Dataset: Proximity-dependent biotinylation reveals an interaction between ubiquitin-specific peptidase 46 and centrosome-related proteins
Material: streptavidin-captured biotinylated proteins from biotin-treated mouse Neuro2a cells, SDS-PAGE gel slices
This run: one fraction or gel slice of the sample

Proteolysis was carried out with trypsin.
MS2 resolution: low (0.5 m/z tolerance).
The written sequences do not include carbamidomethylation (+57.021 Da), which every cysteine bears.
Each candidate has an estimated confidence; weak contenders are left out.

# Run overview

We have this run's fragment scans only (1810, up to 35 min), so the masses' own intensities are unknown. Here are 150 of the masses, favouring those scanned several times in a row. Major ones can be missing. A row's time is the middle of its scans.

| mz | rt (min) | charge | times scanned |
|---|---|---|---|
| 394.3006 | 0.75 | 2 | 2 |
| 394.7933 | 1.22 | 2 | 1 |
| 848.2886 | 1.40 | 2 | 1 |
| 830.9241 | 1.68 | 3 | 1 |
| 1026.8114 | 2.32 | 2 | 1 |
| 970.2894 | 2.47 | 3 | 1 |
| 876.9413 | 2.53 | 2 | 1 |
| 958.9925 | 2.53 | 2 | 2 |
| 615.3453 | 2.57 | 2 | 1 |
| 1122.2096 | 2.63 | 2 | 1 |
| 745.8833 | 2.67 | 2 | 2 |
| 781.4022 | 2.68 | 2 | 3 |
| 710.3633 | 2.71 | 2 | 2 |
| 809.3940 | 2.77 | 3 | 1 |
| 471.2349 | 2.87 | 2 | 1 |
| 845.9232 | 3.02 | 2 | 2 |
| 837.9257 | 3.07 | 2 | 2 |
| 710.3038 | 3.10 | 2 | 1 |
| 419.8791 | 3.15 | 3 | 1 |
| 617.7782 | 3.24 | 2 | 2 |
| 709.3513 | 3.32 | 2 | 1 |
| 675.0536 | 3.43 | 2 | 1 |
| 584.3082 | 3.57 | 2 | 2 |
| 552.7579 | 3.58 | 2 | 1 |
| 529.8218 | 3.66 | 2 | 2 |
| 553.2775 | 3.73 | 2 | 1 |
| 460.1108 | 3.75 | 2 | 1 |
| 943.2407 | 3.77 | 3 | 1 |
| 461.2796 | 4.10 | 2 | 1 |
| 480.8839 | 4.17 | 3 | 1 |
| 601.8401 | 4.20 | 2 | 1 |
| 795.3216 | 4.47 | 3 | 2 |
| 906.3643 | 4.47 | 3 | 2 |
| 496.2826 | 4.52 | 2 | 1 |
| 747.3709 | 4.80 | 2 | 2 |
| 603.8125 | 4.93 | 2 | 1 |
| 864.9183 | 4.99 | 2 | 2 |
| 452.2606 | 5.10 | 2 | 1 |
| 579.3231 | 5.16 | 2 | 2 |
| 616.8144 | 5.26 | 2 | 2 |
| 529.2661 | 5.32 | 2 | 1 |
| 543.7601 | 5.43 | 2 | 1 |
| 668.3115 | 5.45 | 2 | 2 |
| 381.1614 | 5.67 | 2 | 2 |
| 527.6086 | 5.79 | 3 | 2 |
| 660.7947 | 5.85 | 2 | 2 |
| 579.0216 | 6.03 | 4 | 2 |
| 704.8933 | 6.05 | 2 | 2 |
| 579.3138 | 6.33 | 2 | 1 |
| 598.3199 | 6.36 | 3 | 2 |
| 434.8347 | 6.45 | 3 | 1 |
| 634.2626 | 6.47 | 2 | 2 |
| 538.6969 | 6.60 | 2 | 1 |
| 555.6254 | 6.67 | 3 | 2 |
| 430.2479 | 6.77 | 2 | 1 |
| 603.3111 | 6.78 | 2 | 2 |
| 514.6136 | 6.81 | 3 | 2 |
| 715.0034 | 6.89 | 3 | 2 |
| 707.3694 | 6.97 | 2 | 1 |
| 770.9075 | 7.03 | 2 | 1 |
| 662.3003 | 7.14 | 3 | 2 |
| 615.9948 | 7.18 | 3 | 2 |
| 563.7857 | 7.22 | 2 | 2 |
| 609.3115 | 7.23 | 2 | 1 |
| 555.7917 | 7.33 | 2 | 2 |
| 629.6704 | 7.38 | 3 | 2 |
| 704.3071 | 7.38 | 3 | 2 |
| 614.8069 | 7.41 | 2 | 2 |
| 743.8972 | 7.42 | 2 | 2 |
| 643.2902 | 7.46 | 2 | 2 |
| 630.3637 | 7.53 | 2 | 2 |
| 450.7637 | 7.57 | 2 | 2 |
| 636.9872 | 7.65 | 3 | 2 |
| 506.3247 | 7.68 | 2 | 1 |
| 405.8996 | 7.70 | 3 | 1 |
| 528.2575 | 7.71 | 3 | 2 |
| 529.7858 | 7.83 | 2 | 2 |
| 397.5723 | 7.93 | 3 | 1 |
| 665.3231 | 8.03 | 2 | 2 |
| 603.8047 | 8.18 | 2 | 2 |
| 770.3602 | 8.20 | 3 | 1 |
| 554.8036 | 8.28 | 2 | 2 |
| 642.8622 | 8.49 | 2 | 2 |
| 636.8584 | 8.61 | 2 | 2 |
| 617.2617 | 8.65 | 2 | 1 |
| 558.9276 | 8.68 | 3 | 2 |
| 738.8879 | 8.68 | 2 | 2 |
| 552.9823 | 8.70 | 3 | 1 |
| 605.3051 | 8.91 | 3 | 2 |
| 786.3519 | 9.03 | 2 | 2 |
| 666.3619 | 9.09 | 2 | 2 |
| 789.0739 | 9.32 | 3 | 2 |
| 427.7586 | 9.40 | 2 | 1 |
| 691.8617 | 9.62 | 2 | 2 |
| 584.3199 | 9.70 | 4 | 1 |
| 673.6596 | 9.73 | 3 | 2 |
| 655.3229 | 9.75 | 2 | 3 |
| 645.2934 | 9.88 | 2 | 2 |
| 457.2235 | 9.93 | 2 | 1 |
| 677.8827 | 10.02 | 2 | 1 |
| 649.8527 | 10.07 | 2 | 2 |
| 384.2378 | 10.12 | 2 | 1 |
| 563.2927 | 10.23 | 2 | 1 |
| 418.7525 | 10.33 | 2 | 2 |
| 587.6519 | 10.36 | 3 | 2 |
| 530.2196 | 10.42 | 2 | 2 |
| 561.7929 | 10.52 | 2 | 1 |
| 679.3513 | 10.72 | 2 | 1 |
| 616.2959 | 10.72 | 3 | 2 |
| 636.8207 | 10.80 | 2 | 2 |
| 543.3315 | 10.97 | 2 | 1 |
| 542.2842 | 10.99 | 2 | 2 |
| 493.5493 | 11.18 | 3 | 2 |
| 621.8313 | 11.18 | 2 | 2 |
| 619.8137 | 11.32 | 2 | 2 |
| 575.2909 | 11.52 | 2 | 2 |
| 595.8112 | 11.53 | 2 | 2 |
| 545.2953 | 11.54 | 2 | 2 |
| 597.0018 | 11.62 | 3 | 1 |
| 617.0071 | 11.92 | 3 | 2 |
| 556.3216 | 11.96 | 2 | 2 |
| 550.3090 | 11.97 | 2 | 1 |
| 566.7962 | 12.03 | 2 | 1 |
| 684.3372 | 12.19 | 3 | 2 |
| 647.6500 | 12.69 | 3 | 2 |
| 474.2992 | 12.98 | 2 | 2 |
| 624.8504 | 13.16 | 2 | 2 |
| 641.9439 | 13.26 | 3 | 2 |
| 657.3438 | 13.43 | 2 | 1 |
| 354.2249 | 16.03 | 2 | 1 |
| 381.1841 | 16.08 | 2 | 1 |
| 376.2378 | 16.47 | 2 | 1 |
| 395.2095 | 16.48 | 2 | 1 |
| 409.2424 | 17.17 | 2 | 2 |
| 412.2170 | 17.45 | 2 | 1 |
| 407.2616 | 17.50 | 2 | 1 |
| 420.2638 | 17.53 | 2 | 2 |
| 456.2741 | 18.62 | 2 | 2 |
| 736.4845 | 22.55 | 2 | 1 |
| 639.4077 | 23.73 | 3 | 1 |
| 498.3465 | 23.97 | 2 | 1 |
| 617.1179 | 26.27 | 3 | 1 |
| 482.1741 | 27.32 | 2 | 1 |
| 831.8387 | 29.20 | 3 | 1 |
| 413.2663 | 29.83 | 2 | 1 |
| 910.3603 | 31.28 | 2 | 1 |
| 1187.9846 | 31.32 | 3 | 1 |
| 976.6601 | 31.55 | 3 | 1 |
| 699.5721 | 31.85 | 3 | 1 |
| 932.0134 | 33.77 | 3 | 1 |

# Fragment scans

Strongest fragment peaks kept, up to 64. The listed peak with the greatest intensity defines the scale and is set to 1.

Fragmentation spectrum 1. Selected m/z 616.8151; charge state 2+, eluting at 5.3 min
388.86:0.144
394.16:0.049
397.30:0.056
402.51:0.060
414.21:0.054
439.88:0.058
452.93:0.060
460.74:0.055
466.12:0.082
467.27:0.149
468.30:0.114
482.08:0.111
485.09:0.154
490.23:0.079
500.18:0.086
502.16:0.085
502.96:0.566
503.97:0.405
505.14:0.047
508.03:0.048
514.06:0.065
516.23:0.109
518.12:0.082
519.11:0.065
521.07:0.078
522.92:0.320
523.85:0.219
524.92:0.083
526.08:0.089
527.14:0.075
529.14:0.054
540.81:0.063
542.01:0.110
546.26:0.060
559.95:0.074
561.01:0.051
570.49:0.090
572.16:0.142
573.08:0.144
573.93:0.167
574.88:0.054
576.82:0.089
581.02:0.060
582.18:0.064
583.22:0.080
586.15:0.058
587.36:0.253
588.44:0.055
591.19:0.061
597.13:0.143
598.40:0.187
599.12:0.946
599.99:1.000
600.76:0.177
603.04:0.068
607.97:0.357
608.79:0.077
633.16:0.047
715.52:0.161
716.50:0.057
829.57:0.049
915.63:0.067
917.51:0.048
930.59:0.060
Ions assigned: 516.23 = y4 | 587.36 = y5 +A | 715.52 = y6 +Q | 915.63 = y8 +SL | 522.92 = y9(2+) +E | 518.12 = b5 | 930.59 = b9 | 500.18 = b5-18 | 607.97 = p-18(2+) | 588.44 = y5 isotope | 716.50 = y6 isotope
Best hit: STESLQANVQR
Match probability: 99%
Also possible: n/a

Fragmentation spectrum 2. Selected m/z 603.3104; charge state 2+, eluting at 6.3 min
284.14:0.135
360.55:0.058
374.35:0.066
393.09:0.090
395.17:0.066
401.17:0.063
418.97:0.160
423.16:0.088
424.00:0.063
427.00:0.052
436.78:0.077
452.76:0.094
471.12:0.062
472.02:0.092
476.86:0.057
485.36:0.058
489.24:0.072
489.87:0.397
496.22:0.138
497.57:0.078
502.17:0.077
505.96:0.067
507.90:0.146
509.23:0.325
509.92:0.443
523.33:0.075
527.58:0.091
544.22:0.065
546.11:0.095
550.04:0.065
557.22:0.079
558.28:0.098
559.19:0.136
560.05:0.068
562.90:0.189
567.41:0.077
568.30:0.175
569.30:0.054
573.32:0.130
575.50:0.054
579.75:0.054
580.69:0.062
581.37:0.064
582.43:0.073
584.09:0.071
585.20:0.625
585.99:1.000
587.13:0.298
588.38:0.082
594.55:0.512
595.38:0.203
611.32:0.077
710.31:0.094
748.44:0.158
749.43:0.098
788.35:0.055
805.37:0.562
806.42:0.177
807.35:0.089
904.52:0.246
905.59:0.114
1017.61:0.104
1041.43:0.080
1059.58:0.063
Ions assigned: 395.17 = y3 +FTK | 496.22 = y4 +T | 611.32 = y5 +D | 748.44 = y6 +H | 805.37 = y7 +G | 904.52 = y8 +V | 452.76 = y8(2+) | 1017.61 = y9 +L | 509.23 = y9(2+) | 401.17 = b4 | 710.31 = b7 +GHD | 1059.58 = b10 +TFT | 788.35 = y7-17 | 284.14 = b3-18 | 567.41 = a6 | 594.55 = p-18(2+) | 749.43 = y6 isotope | 806.42 = y7 isotope | 905.59 = y8 isotope
Best hit: STLVGHDTFTK
Match probability: 99%
Also possible: n/a

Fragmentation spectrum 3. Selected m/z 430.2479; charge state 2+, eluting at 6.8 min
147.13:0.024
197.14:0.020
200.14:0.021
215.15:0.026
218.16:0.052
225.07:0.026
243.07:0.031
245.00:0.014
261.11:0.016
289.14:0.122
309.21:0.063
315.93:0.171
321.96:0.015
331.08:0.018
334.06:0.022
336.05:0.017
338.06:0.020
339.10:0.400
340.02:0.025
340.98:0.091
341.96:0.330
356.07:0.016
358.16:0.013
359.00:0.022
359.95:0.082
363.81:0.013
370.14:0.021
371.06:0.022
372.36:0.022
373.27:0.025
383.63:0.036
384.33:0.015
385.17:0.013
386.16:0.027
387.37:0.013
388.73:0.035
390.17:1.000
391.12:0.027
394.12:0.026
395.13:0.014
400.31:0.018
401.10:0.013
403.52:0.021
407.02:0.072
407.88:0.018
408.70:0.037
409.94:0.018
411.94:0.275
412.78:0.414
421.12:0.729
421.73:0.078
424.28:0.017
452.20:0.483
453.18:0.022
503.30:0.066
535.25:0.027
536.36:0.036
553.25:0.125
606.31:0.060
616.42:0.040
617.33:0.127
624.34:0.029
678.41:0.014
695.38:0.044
Ions assigned: 147.13 = y1 +K | 218.16 = y2 +A | 289.14 = y3 +A | 390.17 = y4 +T | 503.30 = y5 +I | 617.33 = y6 +N | 243.07 = b2 +EL | 200.14 = y2-18 | 373.27 = y4-17 | 225.07 = b2-18 | 339.10 = b3-18 | 452.20 = b4-18 | 553.25 = b5-18 | 624.34 = b6-18 | 695.38 = b7-18 | 215.15 = a2 | 421.12 = p-18(2+) | 391.12 = y4 isotope
Best hit: ELNITAAK
Match probability: 99%
Also possible: n/a

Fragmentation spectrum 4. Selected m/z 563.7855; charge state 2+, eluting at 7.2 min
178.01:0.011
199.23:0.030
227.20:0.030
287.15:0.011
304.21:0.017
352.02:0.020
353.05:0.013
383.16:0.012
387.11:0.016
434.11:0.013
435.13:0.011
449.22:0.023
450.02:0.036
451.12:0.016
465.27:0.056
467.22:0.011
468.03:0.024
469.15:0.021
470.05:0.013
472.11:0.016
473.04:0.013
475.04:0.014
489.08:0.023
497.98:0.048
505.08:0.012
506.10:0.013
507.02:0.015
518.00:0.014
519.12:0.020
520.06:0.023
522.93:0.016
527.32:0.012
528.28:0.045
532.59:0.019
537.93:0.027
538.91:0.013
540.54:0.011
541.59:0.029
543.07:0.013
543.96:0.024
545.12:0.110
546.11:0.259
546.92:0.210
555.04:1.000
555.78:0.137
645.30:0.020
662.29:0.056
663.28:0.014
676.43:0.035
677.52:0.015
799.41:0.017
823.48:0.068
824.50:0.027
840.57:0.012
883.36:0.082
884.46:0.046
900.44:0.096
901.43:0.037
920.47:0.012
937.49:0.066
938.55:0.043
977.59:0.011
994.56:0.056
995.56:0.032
Ions assigned: 662.29 = y6 | 900.44 = y8 +TH | 227.20 = b2 +II | 465.27 = b4 +TH | 676.43 = b6 +PN | 823.48 = b7 +F | 937.49 = b8 +N | 994.56 = b9 +G | 645.30 = y6-17 | 883.36 = y8-17 | 199.23 = a2 | 555.04 = p-18(2+) | 663.28 = y6 isotope | 677.52 = b6 isotope | 824.50 = b7 isotope | 884.46 = y8-17 isotope | 901.43 = y8 isotope | 938.55 = b8 isotope
Best hit: IITHPNFNGN
Match probability: 99%
Also possible: n/a

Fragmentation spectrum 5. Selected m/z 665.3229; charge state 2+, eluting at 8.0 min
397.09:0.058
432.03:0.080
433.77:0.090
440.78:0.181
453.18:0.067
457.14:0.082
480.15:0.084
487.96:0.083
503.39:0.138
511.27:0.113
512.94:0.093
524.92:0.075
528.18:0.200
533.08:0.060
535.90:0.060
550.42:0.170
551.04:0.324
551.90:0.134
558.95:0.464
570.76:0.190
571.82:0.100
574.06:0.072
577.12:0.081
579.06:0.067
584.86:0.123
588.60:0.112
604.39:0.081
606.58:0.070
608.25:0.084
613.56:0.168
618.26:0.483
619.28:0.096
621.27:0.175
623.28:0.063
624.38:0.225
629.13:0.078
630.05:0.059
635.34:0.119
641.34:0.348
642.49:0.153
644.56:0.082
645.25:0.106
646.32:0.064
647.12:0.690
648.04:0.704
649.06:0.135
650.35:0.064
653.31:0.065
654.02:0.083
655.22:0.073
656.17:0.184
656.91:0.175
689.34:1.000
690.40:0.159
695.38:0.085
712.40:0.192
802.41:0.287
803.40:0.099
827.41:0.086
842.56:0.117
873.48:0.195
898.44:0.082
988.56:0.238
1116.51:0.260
Ions assigned: 503.39 = y4 | 618.26 = y5 +D | 689.34 = y6 +A | 802.41 = y7 +I | 873.48 = y8 +A | 988.56 = y9 +D | 1116.51 = y10 +Q | 558.95 = y10(2+) | 457.14 = b4 | 528.18 = b5 +A | 641.34 = b6 +I | 712.40 = b7 +A | 827.41 = b8 +D | 898.44 = b9 +A | 511.27 = b5-17 | 623.28 = b6-18 | 624.38 = b6-17 | 695.38 = b7-17 | 619.28 = y5 isotope | 642.49 = b6 isotope | 690.40 = y6 isotope | 803.40 = y7 isotope
Best hit: NVQDAIADAEQR
Match probability: 99%
Also possible: n/a

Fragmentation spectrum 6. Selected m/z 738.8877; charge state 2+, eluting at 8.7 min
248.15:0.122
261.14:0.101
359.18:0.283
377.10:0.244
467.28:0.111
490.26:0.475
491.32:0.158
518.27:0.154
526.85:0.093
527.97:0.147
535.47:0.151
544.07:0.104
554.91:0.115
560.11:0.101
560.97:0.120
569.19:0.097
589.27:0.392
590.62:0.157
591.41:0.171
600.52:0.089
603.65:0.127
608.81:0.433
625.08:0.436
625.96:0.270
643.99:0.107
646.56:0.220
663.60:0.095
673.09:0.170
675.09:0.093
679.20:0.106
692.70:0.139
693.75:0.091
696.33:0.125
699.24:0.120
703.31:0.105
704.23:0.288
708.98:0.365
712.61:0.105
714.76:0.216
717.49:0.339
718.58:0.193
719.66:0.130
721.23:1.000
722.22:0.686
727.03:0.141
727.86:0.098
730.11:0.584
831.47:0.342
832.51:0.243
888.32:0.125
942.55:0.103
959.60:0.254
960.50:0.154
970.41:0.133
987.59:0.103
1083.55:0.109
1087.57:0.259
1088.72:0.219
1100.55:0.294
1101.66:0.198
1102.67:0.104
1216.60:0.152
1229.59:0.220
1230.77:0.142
Ions assigned: 248.15 = y2 +TK | 377.10 = y3 +E | 490.26 = y4 +L | 589.27 = y5 +V | 717.49 = y6 +Q | 831.47 = y7 +N | 959.60 = y8 +Q | 1087.57 = y9 +Q | 1216.60 = y10 +E | 608.81 = y10(2+) | 261.14 = b2 +FL | 518.27 = b4 +EQ | 888.32 = b7 +QNQ | 987.59 = b8 +V | 1100.55 = b9 +L | 1229.59 = b10 +E | 970.41 = b8-17 | 1083.55 = b9-17 | 359.18 = y3-18 or y6(2+) | 730.11 = p-18(2+) | 491.32 = y4 isotope | 718.58 = y6 isotope | 960.50 = y8 isotope | 1088.72 = y9 isotope | 1101.66 = b9 isotope | 1230.77 = b10 isotope
Best hit: FLEQQNQVLETK
Match probability: 99%
Also possible: n/a

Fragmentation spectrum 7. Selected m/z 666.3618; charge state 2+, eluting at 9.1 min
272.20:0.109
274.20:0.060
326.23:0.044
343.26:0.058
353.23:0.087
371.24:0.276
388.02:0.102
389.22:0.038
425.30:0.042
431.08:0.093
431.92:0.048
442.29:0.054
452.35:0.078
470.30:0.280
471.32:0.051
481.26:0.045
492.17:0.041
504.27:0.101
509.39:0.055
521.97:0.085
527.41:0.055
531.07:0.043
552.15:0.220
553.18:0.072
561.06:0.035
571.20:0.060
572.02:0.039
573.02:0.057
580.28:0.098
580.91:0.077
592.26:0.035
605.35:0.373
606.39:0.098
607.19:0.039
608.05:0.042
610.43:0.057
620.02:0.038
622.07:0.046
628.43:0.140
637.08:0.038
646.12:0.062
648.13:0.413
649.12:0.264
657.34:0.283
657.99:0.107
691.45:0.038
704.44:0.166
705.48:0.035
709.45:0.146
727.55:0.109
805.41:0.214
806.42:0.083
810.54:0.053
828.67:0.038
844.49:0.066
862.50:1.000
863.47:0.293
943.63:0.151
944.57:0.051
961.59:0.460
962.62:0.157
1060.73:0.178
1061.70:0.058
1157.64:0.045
Ions assigned: 274.20 = y2 +VR | 504.27 = y4 +DD | 605.35 = y5 +T | 704.44 = y6 +V | 805.41 = y7 +T | 862.50 = y8 +G | 961.59 = y9 +V | 481.26 = y9(2+) | 1060.73 = y10 +V | 272.20 = b3 +TAV | 470.30 = b5 +VV | 527.41 = b6 +G | 628.43 = b7 +T | 727.55 = b8 +V | 828.67 = b9 +T | 943.63 = b10 +D | 1157.64 = b12 +DV | 844.49 = y8-18 | 521.97 = y10-18(2+) | 452.35 = b5-18 | 509.39 = b6-18 | 610.43 = b7-18 | 709.45 = b8-18 | 810.54 = b9-18 | 343.26 = a4 | 442.29 = a5 | 371.24 = b4 or y3-18 | 657.34 = p-18(2+) | 471.32 = b5 isotope | 606.39 = y5 isotope | 705.48 = y6 isotope | 806.42 = y7 isotope | 863.47 = y8 isotope | 962.62 = y9 isotope | 1061.70 = y10 isotope
Best hit: TAVVVGTVTDDVR
Match probability: 99%
Also possible: n/a

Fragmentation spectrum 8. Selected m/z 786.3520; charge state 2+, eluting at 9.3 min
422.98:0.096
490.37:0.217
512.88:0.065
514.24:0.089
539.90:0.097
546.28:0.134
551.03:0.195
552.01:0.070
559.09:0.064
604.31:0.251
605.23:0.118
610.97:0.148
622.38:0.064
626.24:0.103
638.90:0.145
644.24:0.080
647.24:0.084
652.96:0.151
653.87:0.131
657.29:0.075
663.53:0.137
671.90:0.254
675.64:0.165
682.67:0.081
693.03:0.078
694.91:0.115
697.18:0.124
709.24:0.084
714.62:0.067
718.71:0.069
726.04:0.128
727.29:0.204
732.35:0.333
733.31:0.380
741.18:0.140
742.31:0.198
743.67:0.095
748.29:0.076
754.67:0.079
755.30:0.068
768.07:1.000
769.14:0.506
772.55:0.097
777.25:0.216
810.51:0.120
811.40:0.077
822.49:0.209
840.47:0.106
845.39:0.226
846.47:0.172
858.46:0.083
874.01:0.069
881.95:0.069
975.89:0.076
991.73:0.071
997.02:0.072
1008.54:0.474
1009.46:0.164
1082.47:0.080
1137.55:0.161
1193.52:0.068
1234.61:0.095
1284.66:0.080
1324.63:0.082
Ions assigned: 490.37 = y4 | 604.31 = y5 +N | 732.35 = y6 +Q | 845.39 = y7 +L | 1008.54 = y8 +Y | 1137.55 = y9 +E | 1284.66 = y10 +F | 727.29 = b6 | 840.47 = b7 +L | 1082.47 = b9 +QN | 546.28 = b5-18 | 709.24 = b6-18 | 822.49 = b7-18 | 1193.52 = b10-18 | 777.25 = p-18(2+) | 605.23 = y5 isotope | 1009.46 = y8 isotope
Best hit: EASFEYLQNEGER
Match probability: 99%
Also possible: n/a

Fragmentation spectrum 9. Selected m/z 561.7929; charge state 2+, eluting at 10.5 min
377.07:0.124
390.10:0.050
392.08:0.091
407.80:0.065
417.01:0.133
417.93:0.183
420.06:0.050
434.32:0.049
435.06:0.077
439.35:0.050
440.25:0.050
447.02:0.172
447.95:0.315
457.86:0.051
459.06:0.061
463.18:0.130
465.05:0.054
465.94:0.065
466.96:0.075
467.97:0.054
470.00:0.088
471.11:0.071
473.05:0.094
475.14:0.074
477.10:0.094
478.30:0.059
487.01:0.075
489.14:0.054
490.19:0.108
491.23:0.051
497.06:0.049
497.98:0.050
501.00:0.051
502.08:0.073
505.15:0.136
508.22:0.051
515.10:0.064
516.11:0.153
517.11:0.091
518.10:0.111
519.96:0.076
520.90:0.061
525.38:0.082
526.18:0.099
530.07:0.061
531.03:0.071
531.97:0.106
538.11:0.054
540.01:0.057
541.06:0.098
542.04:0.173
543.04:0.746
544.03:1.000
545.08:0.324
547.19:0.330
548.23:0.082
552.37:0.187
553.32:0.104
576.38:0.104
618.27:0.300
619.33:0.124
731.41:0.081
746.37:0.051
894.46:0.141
Ions assigned: 377.07 = y3 +DSR | 490.19 = y4 +L | 547.19 = y5 +G | 618.27 = y6 +A | 731.41 = y7 +I | 894.46 = y8 +Y | 447.95 = y8(2+) | 392.08 = b3 +IDY | 576.38 = b5 +IA | 746.37 = b7 +GL | 505.15 = b4 or y9(2+) | 548.23 = y5 isotope | 619.33 = y6 isotope
Best hit: IDYIAGLDSR
Match probability: 99%
Also possible: n/a

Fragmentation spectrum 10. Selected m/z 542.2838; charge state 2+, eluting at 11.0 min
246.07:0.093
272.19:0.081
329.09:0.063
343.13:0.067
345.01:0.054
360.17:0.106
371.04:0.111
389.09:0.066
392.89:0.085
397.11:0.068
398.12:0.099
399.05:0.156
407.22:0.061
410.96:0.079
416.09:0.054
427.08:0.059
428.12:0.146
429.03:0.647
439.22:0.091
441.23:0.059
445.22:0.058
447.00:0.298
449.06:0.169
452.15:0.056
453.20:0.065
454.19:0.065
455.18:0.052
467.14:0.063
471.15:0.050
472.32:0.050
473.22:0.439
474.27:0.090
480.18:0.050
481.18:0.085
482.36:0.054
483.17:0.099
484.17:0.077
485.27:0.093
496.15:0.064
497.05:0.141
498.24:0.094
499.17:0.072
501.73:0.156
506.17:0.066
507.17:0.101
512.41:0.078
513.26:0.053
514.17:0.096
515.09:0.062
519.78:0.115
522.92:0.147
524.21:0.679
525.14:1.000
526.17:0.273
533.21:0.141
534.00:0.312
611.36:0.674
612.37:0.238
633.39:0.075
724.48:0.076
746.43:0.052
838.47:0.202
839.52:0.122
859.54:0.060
Ions assigned: 272.19 = y2 +PR | 514.17 = y4 +EI | 611.36 = y5 +P | 724.48 = y6 +L | 838.47 = y7 +N | 485.27 = y8(2+) +M | 246.07 = b2 +NM | 360.17 = b3 +N | 473.22 = b4 +L | 343.13 = b3-17 | 445.22 = a4 | 533.21 = p-18(2+) | 474.27 = b4 isotope | 612.37 = y5 isotope | 839.52 = y7 isotope
Best hit: NMNLPEIPR
Match probability: 99%
Also possible: n/a

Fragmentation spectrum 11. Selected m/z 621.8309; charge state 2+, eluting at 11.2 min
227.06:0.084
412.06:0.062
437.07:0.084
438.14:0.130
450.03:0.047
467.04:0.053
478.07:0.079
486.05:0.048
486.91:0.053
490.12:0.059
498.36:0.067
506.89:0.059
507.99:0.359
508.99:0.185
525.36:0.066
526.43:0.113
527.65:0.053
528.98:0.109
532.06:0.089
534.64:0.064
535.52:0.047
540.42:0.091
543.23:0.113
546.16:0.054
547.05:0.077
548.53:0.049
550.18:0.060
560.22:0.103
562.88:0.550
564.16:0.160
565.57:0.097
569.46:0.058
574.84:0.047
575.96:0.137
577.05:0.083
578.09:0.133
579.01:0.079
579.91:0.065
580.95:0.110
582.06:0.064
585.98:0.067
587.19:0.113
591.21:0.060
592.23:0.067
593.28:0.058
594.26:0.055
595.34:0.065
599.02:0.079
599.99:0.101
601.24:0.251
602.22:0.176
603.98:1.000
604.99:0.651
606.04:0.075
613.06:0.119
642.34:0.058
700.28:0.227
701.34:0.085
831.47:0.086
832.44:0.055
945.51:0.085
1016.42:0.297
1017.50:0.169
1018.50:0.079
Ions assigned: 438.14 = y3 +QYK | 601.24 = y4 +Y | 700.28 = y5 +V | 831.47 = y6 +M | 945.51 = y7 +N | 1016.42 = y8 +A | 227.06 = b2 +LL | 412.06 = b4 +AN | 543.23 = b5 +M | 642.34 = b6 +V | 525.36 = b5-18 | 613.06 = p-18(2+) | 701.34 = y5 isotope | 832.44 = y6 isotope | 1017.50 = y8 isotope
Best hit: LLANMVYQYK
Match probability: 99%
Also possible: n/a

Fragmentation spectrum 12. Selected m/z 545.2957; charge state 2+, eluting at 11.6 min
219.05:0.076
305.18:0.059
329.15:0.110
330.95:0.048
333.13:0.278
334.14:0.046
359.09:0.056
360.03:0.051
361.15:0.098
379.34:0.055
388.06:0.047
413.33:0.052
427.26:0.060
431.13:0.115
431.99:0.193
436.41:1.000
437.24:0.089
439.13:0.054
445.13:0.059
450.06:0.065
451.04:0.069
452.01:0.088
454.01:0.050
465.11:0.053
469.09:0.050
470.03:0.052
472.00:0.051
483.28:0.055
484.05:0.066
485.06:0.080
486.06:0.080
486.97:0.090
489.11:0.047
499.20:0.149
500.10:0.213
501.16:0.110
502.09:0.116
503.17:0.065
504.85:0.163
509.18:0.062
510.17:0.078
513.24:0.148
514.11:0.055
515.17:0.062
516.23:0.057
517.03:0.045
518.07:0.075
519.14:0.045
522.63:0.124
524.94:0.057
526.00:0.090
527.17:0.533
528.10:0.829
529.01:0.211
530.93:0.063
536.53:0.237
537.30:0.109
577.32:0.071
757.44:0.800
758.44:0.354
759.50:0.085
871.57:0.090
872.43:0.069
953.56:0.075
Ions assigned: 513.24 = y5 | 757.44 = y7 +PF | 871.57 = y8 +N | 436.41 = y8(2+) | 219.05 = b2 +FA | 333.13 = b3 +N | 577.32 = b5 +PF | 305.18 = a3 | 536.53 = p-18(2+) | 514.11 = y5 isotope | 758.44 = y7 isotope
Best hit: FANPFPAAVR
Match probability: 95%
Also possible: n/a

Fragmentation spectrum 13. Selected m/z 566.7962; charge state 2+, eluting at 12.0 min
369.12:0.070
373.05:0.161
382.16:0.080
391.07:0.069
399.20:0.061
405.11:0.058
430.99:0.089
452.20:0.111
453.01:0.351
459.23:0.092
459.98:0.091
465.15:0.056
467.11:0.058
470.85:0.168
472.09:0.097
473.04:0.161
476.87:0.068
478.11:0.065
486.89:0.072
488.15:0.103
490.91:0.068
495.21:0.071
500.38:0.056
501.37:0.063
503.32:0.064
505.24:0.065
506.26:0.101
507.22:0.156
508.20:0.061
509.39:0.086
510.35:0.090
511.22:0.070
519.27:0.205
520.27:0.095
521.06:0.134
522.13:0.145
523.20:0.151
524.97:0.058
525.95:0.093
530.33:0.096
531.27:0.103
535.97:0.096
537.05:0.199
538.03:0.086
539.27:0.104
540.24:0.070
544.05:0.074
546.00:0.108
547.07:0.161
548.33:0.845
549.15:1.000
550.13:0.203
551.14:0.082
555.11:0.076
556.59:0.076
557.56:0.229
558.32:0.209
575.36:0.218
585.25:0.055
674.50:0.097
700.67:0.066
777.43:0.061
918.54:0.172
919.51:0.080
Ions assigned: 575.36 = y5 | 674.50 = y6 +V | 918.54 = y8 +DE | 459.98 = y8(2+) | 509.39 = y9(2+) +V | 459.23 = b4 | 530.33 = a5 | 919.51 = y8 isotope
Best hit: DVDEVSSLLR
Match probability: 90%
Also possible: n/a

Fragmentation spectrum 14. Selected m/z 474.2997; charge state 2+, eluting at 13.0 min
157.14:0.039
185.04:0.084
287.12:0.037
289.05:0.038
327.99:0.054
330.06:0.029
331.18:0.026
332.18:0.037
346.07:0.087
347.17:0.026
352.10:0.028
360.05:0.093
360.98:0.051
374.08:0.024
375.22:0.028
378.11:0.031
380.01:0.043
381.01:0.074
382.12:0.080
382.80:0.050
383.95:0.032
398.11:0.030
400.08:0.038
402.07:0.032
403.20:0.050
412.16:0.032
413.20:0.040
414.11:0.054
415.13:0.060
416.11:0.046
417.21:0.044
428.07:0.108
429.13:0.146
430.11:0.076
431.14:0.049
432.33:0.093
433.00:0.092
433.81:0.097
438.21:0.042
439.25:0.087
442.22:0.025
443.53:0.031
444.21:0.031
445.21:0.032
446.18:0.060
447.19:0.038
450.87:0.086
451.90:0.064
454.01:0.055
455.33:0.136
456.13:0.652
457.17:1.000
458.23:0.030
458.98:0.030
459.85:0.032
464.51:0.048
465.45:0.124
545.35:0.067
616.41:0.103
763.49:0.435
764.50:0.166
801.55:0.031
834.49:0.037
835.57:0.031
Ions assigned: 432.33 = y4 | 545.35 = y5 +I | 616.41 = y6 +A | 763.49 = y7 +F | 382.12 = y7(2+) | 834.49 = y8 +A | 185.04 = b2 +IA | 332.18 = b3 +F | 403.20 = b4 +A | 801.55 = b8 | 157.14 = a2 | 375.22 = a4 | 465.45 = p-18(2+) | 764.50 = y7 isotope
Best hit: IAFAITAIK
Match probability: 99%
Also possible: n/a

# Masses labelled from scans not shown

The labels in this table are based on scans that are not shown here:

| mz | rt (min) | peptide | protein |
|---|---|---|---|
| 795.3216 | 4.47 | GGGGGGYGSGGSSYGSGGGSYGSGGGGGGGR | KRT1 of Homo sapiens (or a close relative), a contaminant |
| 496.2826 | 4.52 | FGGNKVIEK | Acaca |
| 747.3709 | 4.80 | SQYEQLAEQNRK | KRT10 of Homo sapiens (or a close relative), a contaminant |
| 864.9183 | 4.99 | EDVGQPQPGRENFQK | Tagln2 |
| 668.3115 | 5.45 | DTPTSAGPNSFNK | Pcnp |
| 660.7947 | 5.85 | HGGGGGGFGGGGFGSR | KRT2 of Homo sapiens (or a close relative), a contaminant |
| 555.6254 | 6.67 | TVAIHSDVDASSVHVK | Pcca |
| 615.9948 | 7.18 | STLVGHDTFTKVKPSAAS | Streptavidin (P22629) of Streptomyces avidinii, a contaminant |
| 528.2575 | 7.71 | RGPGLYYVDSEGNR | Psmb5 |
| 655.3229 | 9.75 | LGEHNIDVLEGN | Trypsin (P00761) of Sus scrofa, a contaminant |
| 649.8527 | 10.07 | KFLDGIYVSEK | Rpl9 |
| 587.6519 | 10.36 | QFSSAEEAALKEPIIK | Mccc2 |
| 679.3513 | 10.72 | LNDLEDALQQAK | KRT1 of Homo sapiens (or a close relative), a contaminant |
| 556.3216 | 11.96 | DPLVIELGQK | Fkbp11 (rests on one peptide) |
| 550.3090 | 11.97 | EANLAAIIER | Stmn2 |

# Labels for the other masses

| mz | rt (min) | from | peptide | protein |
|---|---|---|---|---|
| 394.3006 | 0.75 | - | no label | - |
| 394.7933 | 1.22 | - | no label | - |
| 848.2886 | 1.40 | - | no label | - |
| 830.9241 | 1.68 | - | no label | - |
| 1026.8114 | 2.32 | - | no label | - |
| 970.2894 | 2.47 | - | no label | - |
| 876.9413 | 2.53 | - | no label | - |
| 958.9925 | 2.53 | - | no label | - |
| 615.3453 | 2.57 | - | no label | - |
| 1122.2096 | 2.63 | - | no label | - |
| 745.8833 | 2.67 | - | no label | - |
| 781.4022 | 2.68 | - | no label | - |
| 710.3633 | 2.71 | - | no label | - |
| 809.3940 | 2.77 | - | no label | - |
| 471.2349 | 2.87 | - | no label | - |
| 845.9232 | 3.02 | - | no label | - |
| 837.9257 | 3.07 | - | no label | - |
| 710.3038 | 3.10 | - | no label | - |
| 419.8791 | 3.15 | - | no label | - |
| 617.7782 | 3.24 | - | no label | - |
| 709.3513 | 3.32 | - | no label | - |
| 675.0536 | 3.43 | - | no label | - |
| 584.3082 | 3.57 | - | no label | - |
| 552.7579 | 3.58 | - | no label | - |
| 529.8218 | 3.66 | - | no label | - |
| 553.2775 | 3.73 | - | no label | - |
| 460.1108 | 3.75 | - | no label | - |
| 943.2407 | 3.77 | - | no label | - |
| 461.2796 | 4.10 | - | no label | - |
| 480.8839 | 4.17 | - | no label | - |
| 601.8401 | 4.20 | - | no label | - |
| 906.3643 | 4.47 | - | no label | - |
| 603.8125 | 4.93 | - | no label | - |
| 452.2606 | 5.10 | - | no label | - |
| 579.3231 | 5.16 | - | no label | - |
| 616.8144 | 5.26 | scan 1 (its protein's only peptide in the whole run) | STESLQANVQR | Rpl13 (rests on one peptide) |
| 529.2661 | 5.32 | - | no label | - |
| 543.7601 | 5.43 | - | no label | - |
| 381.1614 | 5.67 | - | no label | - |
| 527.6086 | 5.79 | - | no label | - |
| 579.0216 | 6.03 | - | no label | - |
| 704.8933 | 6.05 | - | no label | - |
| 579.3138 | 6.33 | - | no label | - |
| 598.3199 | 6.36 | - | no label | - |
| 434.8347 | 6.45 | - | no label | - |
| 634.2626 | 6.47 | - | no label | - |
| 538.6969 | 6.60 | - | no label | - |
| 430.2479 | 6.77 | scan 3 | ELNITAAK | Rps7 |
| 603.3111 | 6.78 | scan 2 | STLVGHDTFTK | Streptavidin (P22629) of Streptomyces avidinii, a contaminant |
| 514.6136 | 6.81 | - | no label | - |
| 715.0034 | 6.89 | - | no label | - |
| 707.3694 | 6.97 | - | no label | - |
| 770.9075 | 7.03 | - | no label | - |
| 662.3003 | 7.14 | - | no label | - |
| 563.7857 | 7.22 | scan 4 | IITHPNFNGN | Trypsin (P00761) of Sus scrofa, a contaminant |
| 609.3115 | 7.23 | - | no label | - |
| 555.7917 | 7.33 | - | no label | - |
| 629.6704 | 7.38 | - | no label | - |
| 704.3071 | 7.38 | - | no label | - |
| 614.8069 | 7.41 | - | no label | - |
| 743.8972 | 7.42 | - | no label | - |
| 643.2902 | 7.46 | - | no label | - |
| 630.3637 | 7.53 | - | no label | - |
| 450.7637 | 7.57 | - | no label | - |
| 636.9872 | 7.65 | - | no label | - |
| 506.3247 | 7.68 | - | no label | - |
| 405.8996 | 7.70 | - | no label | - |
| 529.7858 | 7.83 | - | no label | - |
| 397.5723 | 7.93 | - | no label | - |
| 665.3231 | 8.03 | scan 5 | NVQDAIADAEQR | KRT2 of Homo sapiens (or a close relative), a contaminant |
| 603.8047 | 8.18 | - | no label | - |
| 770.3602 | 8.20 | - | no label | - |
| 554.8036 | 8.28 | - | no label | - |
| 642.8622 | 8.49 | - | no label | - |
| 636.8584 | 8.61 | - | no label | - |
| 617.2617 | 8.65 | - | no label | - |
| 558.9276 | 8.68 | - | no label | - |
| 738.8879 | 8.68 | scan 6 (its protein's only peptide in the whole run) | FLEQQNQVLETK | Krt72 (or a close relative), a contaminant (rests on one peptide) |
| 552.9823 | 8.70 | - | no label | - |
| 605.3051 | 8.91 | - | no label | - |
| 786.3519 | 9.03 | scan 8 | EASFEYLQNEGER | Acaca (or a close relative) |
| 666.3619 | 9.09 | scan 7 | TAVVVGTVTDDVR | Rpl18 |
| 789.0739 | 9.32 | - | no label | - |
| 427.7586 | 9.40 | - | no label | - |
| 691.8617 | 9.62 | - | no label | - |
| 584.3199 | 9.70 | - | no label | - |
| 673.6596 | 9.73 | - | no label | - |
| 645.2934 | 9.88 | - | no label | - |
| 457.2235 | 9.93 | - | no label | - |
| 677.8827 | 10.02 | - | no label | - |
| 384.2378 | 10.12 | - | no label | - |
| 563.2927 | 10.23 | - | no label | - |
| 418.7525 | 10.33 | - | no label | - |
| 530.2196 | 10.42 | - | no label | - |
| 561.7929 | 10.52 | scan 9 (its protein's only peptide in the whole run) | IDYIAGLDSR | Aprt (rests on one peptide) |
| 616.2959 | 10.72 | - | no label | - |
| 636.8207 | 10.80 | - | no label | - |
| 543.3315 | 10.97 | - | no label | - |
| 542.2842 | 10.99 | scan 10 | NMNLPEIPR | Ap3s1 |
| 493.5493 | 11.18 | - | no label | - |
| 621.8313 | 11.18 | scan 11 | LLANMVYQYK | Psmb5 |
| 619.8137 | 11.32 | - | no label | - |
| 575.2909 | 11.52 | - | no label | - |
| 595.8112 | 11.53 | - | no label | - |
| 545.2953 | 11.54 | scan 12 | FANPFPAAVR | Pccb |
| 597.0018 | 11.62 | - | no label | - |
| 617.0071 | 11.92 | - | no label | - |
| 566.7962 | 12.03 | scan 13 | DVDEVSSLLR | Cct8 |
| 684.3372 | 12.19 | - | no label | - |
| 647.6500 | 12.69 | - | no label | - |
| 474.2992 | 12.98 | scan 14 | IAFAITAIK | Rps18 |
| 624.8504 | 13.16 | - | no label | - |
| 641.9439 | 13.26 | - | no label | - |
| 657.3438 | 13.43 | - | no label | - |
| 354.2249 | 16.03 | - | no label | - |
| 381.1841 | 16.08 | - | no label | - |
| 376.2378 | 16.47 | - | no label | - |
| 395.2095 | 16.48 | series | likely a PEG-type polymer or detergent, one of a series 44.026 Da apart in neutral mass | - |
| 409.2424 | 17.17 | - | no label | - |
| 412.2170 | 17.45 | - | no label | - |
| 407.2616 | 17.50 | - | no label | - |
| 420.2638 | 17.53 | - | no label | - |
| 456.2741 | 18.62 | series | likely a PEG-type polymer or detergent, one of a series 44.026 Da apart in neutral mass | - |
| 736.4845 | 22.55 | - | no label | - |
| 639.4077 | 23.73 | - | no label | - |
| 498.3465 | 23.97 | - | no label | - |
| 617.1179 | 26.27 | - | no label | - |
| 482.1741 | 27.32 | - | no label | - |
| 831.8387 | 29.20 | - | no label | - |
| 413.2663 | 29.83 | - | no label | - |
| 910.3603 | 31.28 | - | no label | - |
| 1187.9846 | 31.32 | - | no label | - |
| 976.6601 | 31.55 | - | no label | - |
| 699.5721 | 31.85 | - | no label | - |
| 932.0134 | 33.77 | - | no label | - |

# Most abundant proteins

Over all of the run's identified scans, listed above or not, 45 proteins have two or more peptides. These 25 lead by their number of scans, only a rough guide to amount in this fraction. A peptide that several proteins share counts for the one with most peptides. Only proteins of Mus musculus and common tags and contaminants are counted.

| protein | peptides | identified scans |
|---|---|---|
| Keratin, type II cytoskeletal 1 (KRT1, P04264, Homo sapiens), a common contaminant | 23 | 29 |
| Keratin, type I cytoskeletal 10 (KRT10, P13645, Homo sapiens), a common contaminant | 19 | 22 |
| Keratin, type II cytoskeletal 2 epidermal (KRT2, P35908, Homo sapiens), a common contaminant | 14 | 17 |
| Acetyl-CoA carboxylase 1 (Acaca, Q5SWU9) | 13 | 16 |
| Trypsin (P00761, Sus scrofa), a common contaminant | 5 | 15 |
| Keratin, type I cytoskeletal 9 (KRT9, P35527, Homo sapiens), a common contaminant | 10 | 11 |
| Small ribosomal subunit protein uS7 (Rps5, P97461) | 8 | 10 |
| Proteasome subunit beta type-5 (Psmb5, O55234) | 8 | 9 |
| Transgelin-2 (Tagln2, Q9WVA4) | 7 | 9 |
| Small ribosomal subunit protein eS7 (Rps7, P62082) | 8 | 8 |
| Large ribosomal subunit protein uL6 (Rpl9, P51410) | 5 | 8 |
| Cilia- and flagella-associated protein 20 (Cfap20, Q8BTU1) | 7 | 7 |
| Small ribosomal subunit protein eS25 (Rps25, P62852) | 6 | 7 |
| Small ribosomal subunit protein uS13 (Rps18, P62270) | 6 | 7 |
| Dynactin subunit 3 (Dctn3, Q9Z0Y1) | 6 | 6 |
| Pyruvate carboxylase, mitochondrial (Pc, Q05920) | 5 | 6 |
| Peroxiredoxin-1 (Prdx1, P35700) | 5 | 5 |
| Small ribosomal subunit protein uS17 (Rps11, P62281) | 5 | 5 |
| Large ribosomal subunit protein uL22 (Rpl17, Q9CPR4) | 5 | 5 |
| PEST proteolytic signal-containing nuclear protein (Pcnp, Q6P8I4) | 4 | 5 |
| Streptavidin (P22629, Streptomyces avidinii), a common contaminant | 3 | 5 |
| AP-3 complex subunit sigma-1 (Ap3s1, Q9DCR2) | 3 | 4 |
| COMM domain-containing protein 3 (Commd3, Q63829) | 3 | 3 |
| Small ribosomal subunit protein uS4 (Rps9, Q6ZWN5) | 3 | 3 |
| Proteasome subunit beta type-6 (Psmb6, Q60692) | 3 | 3 |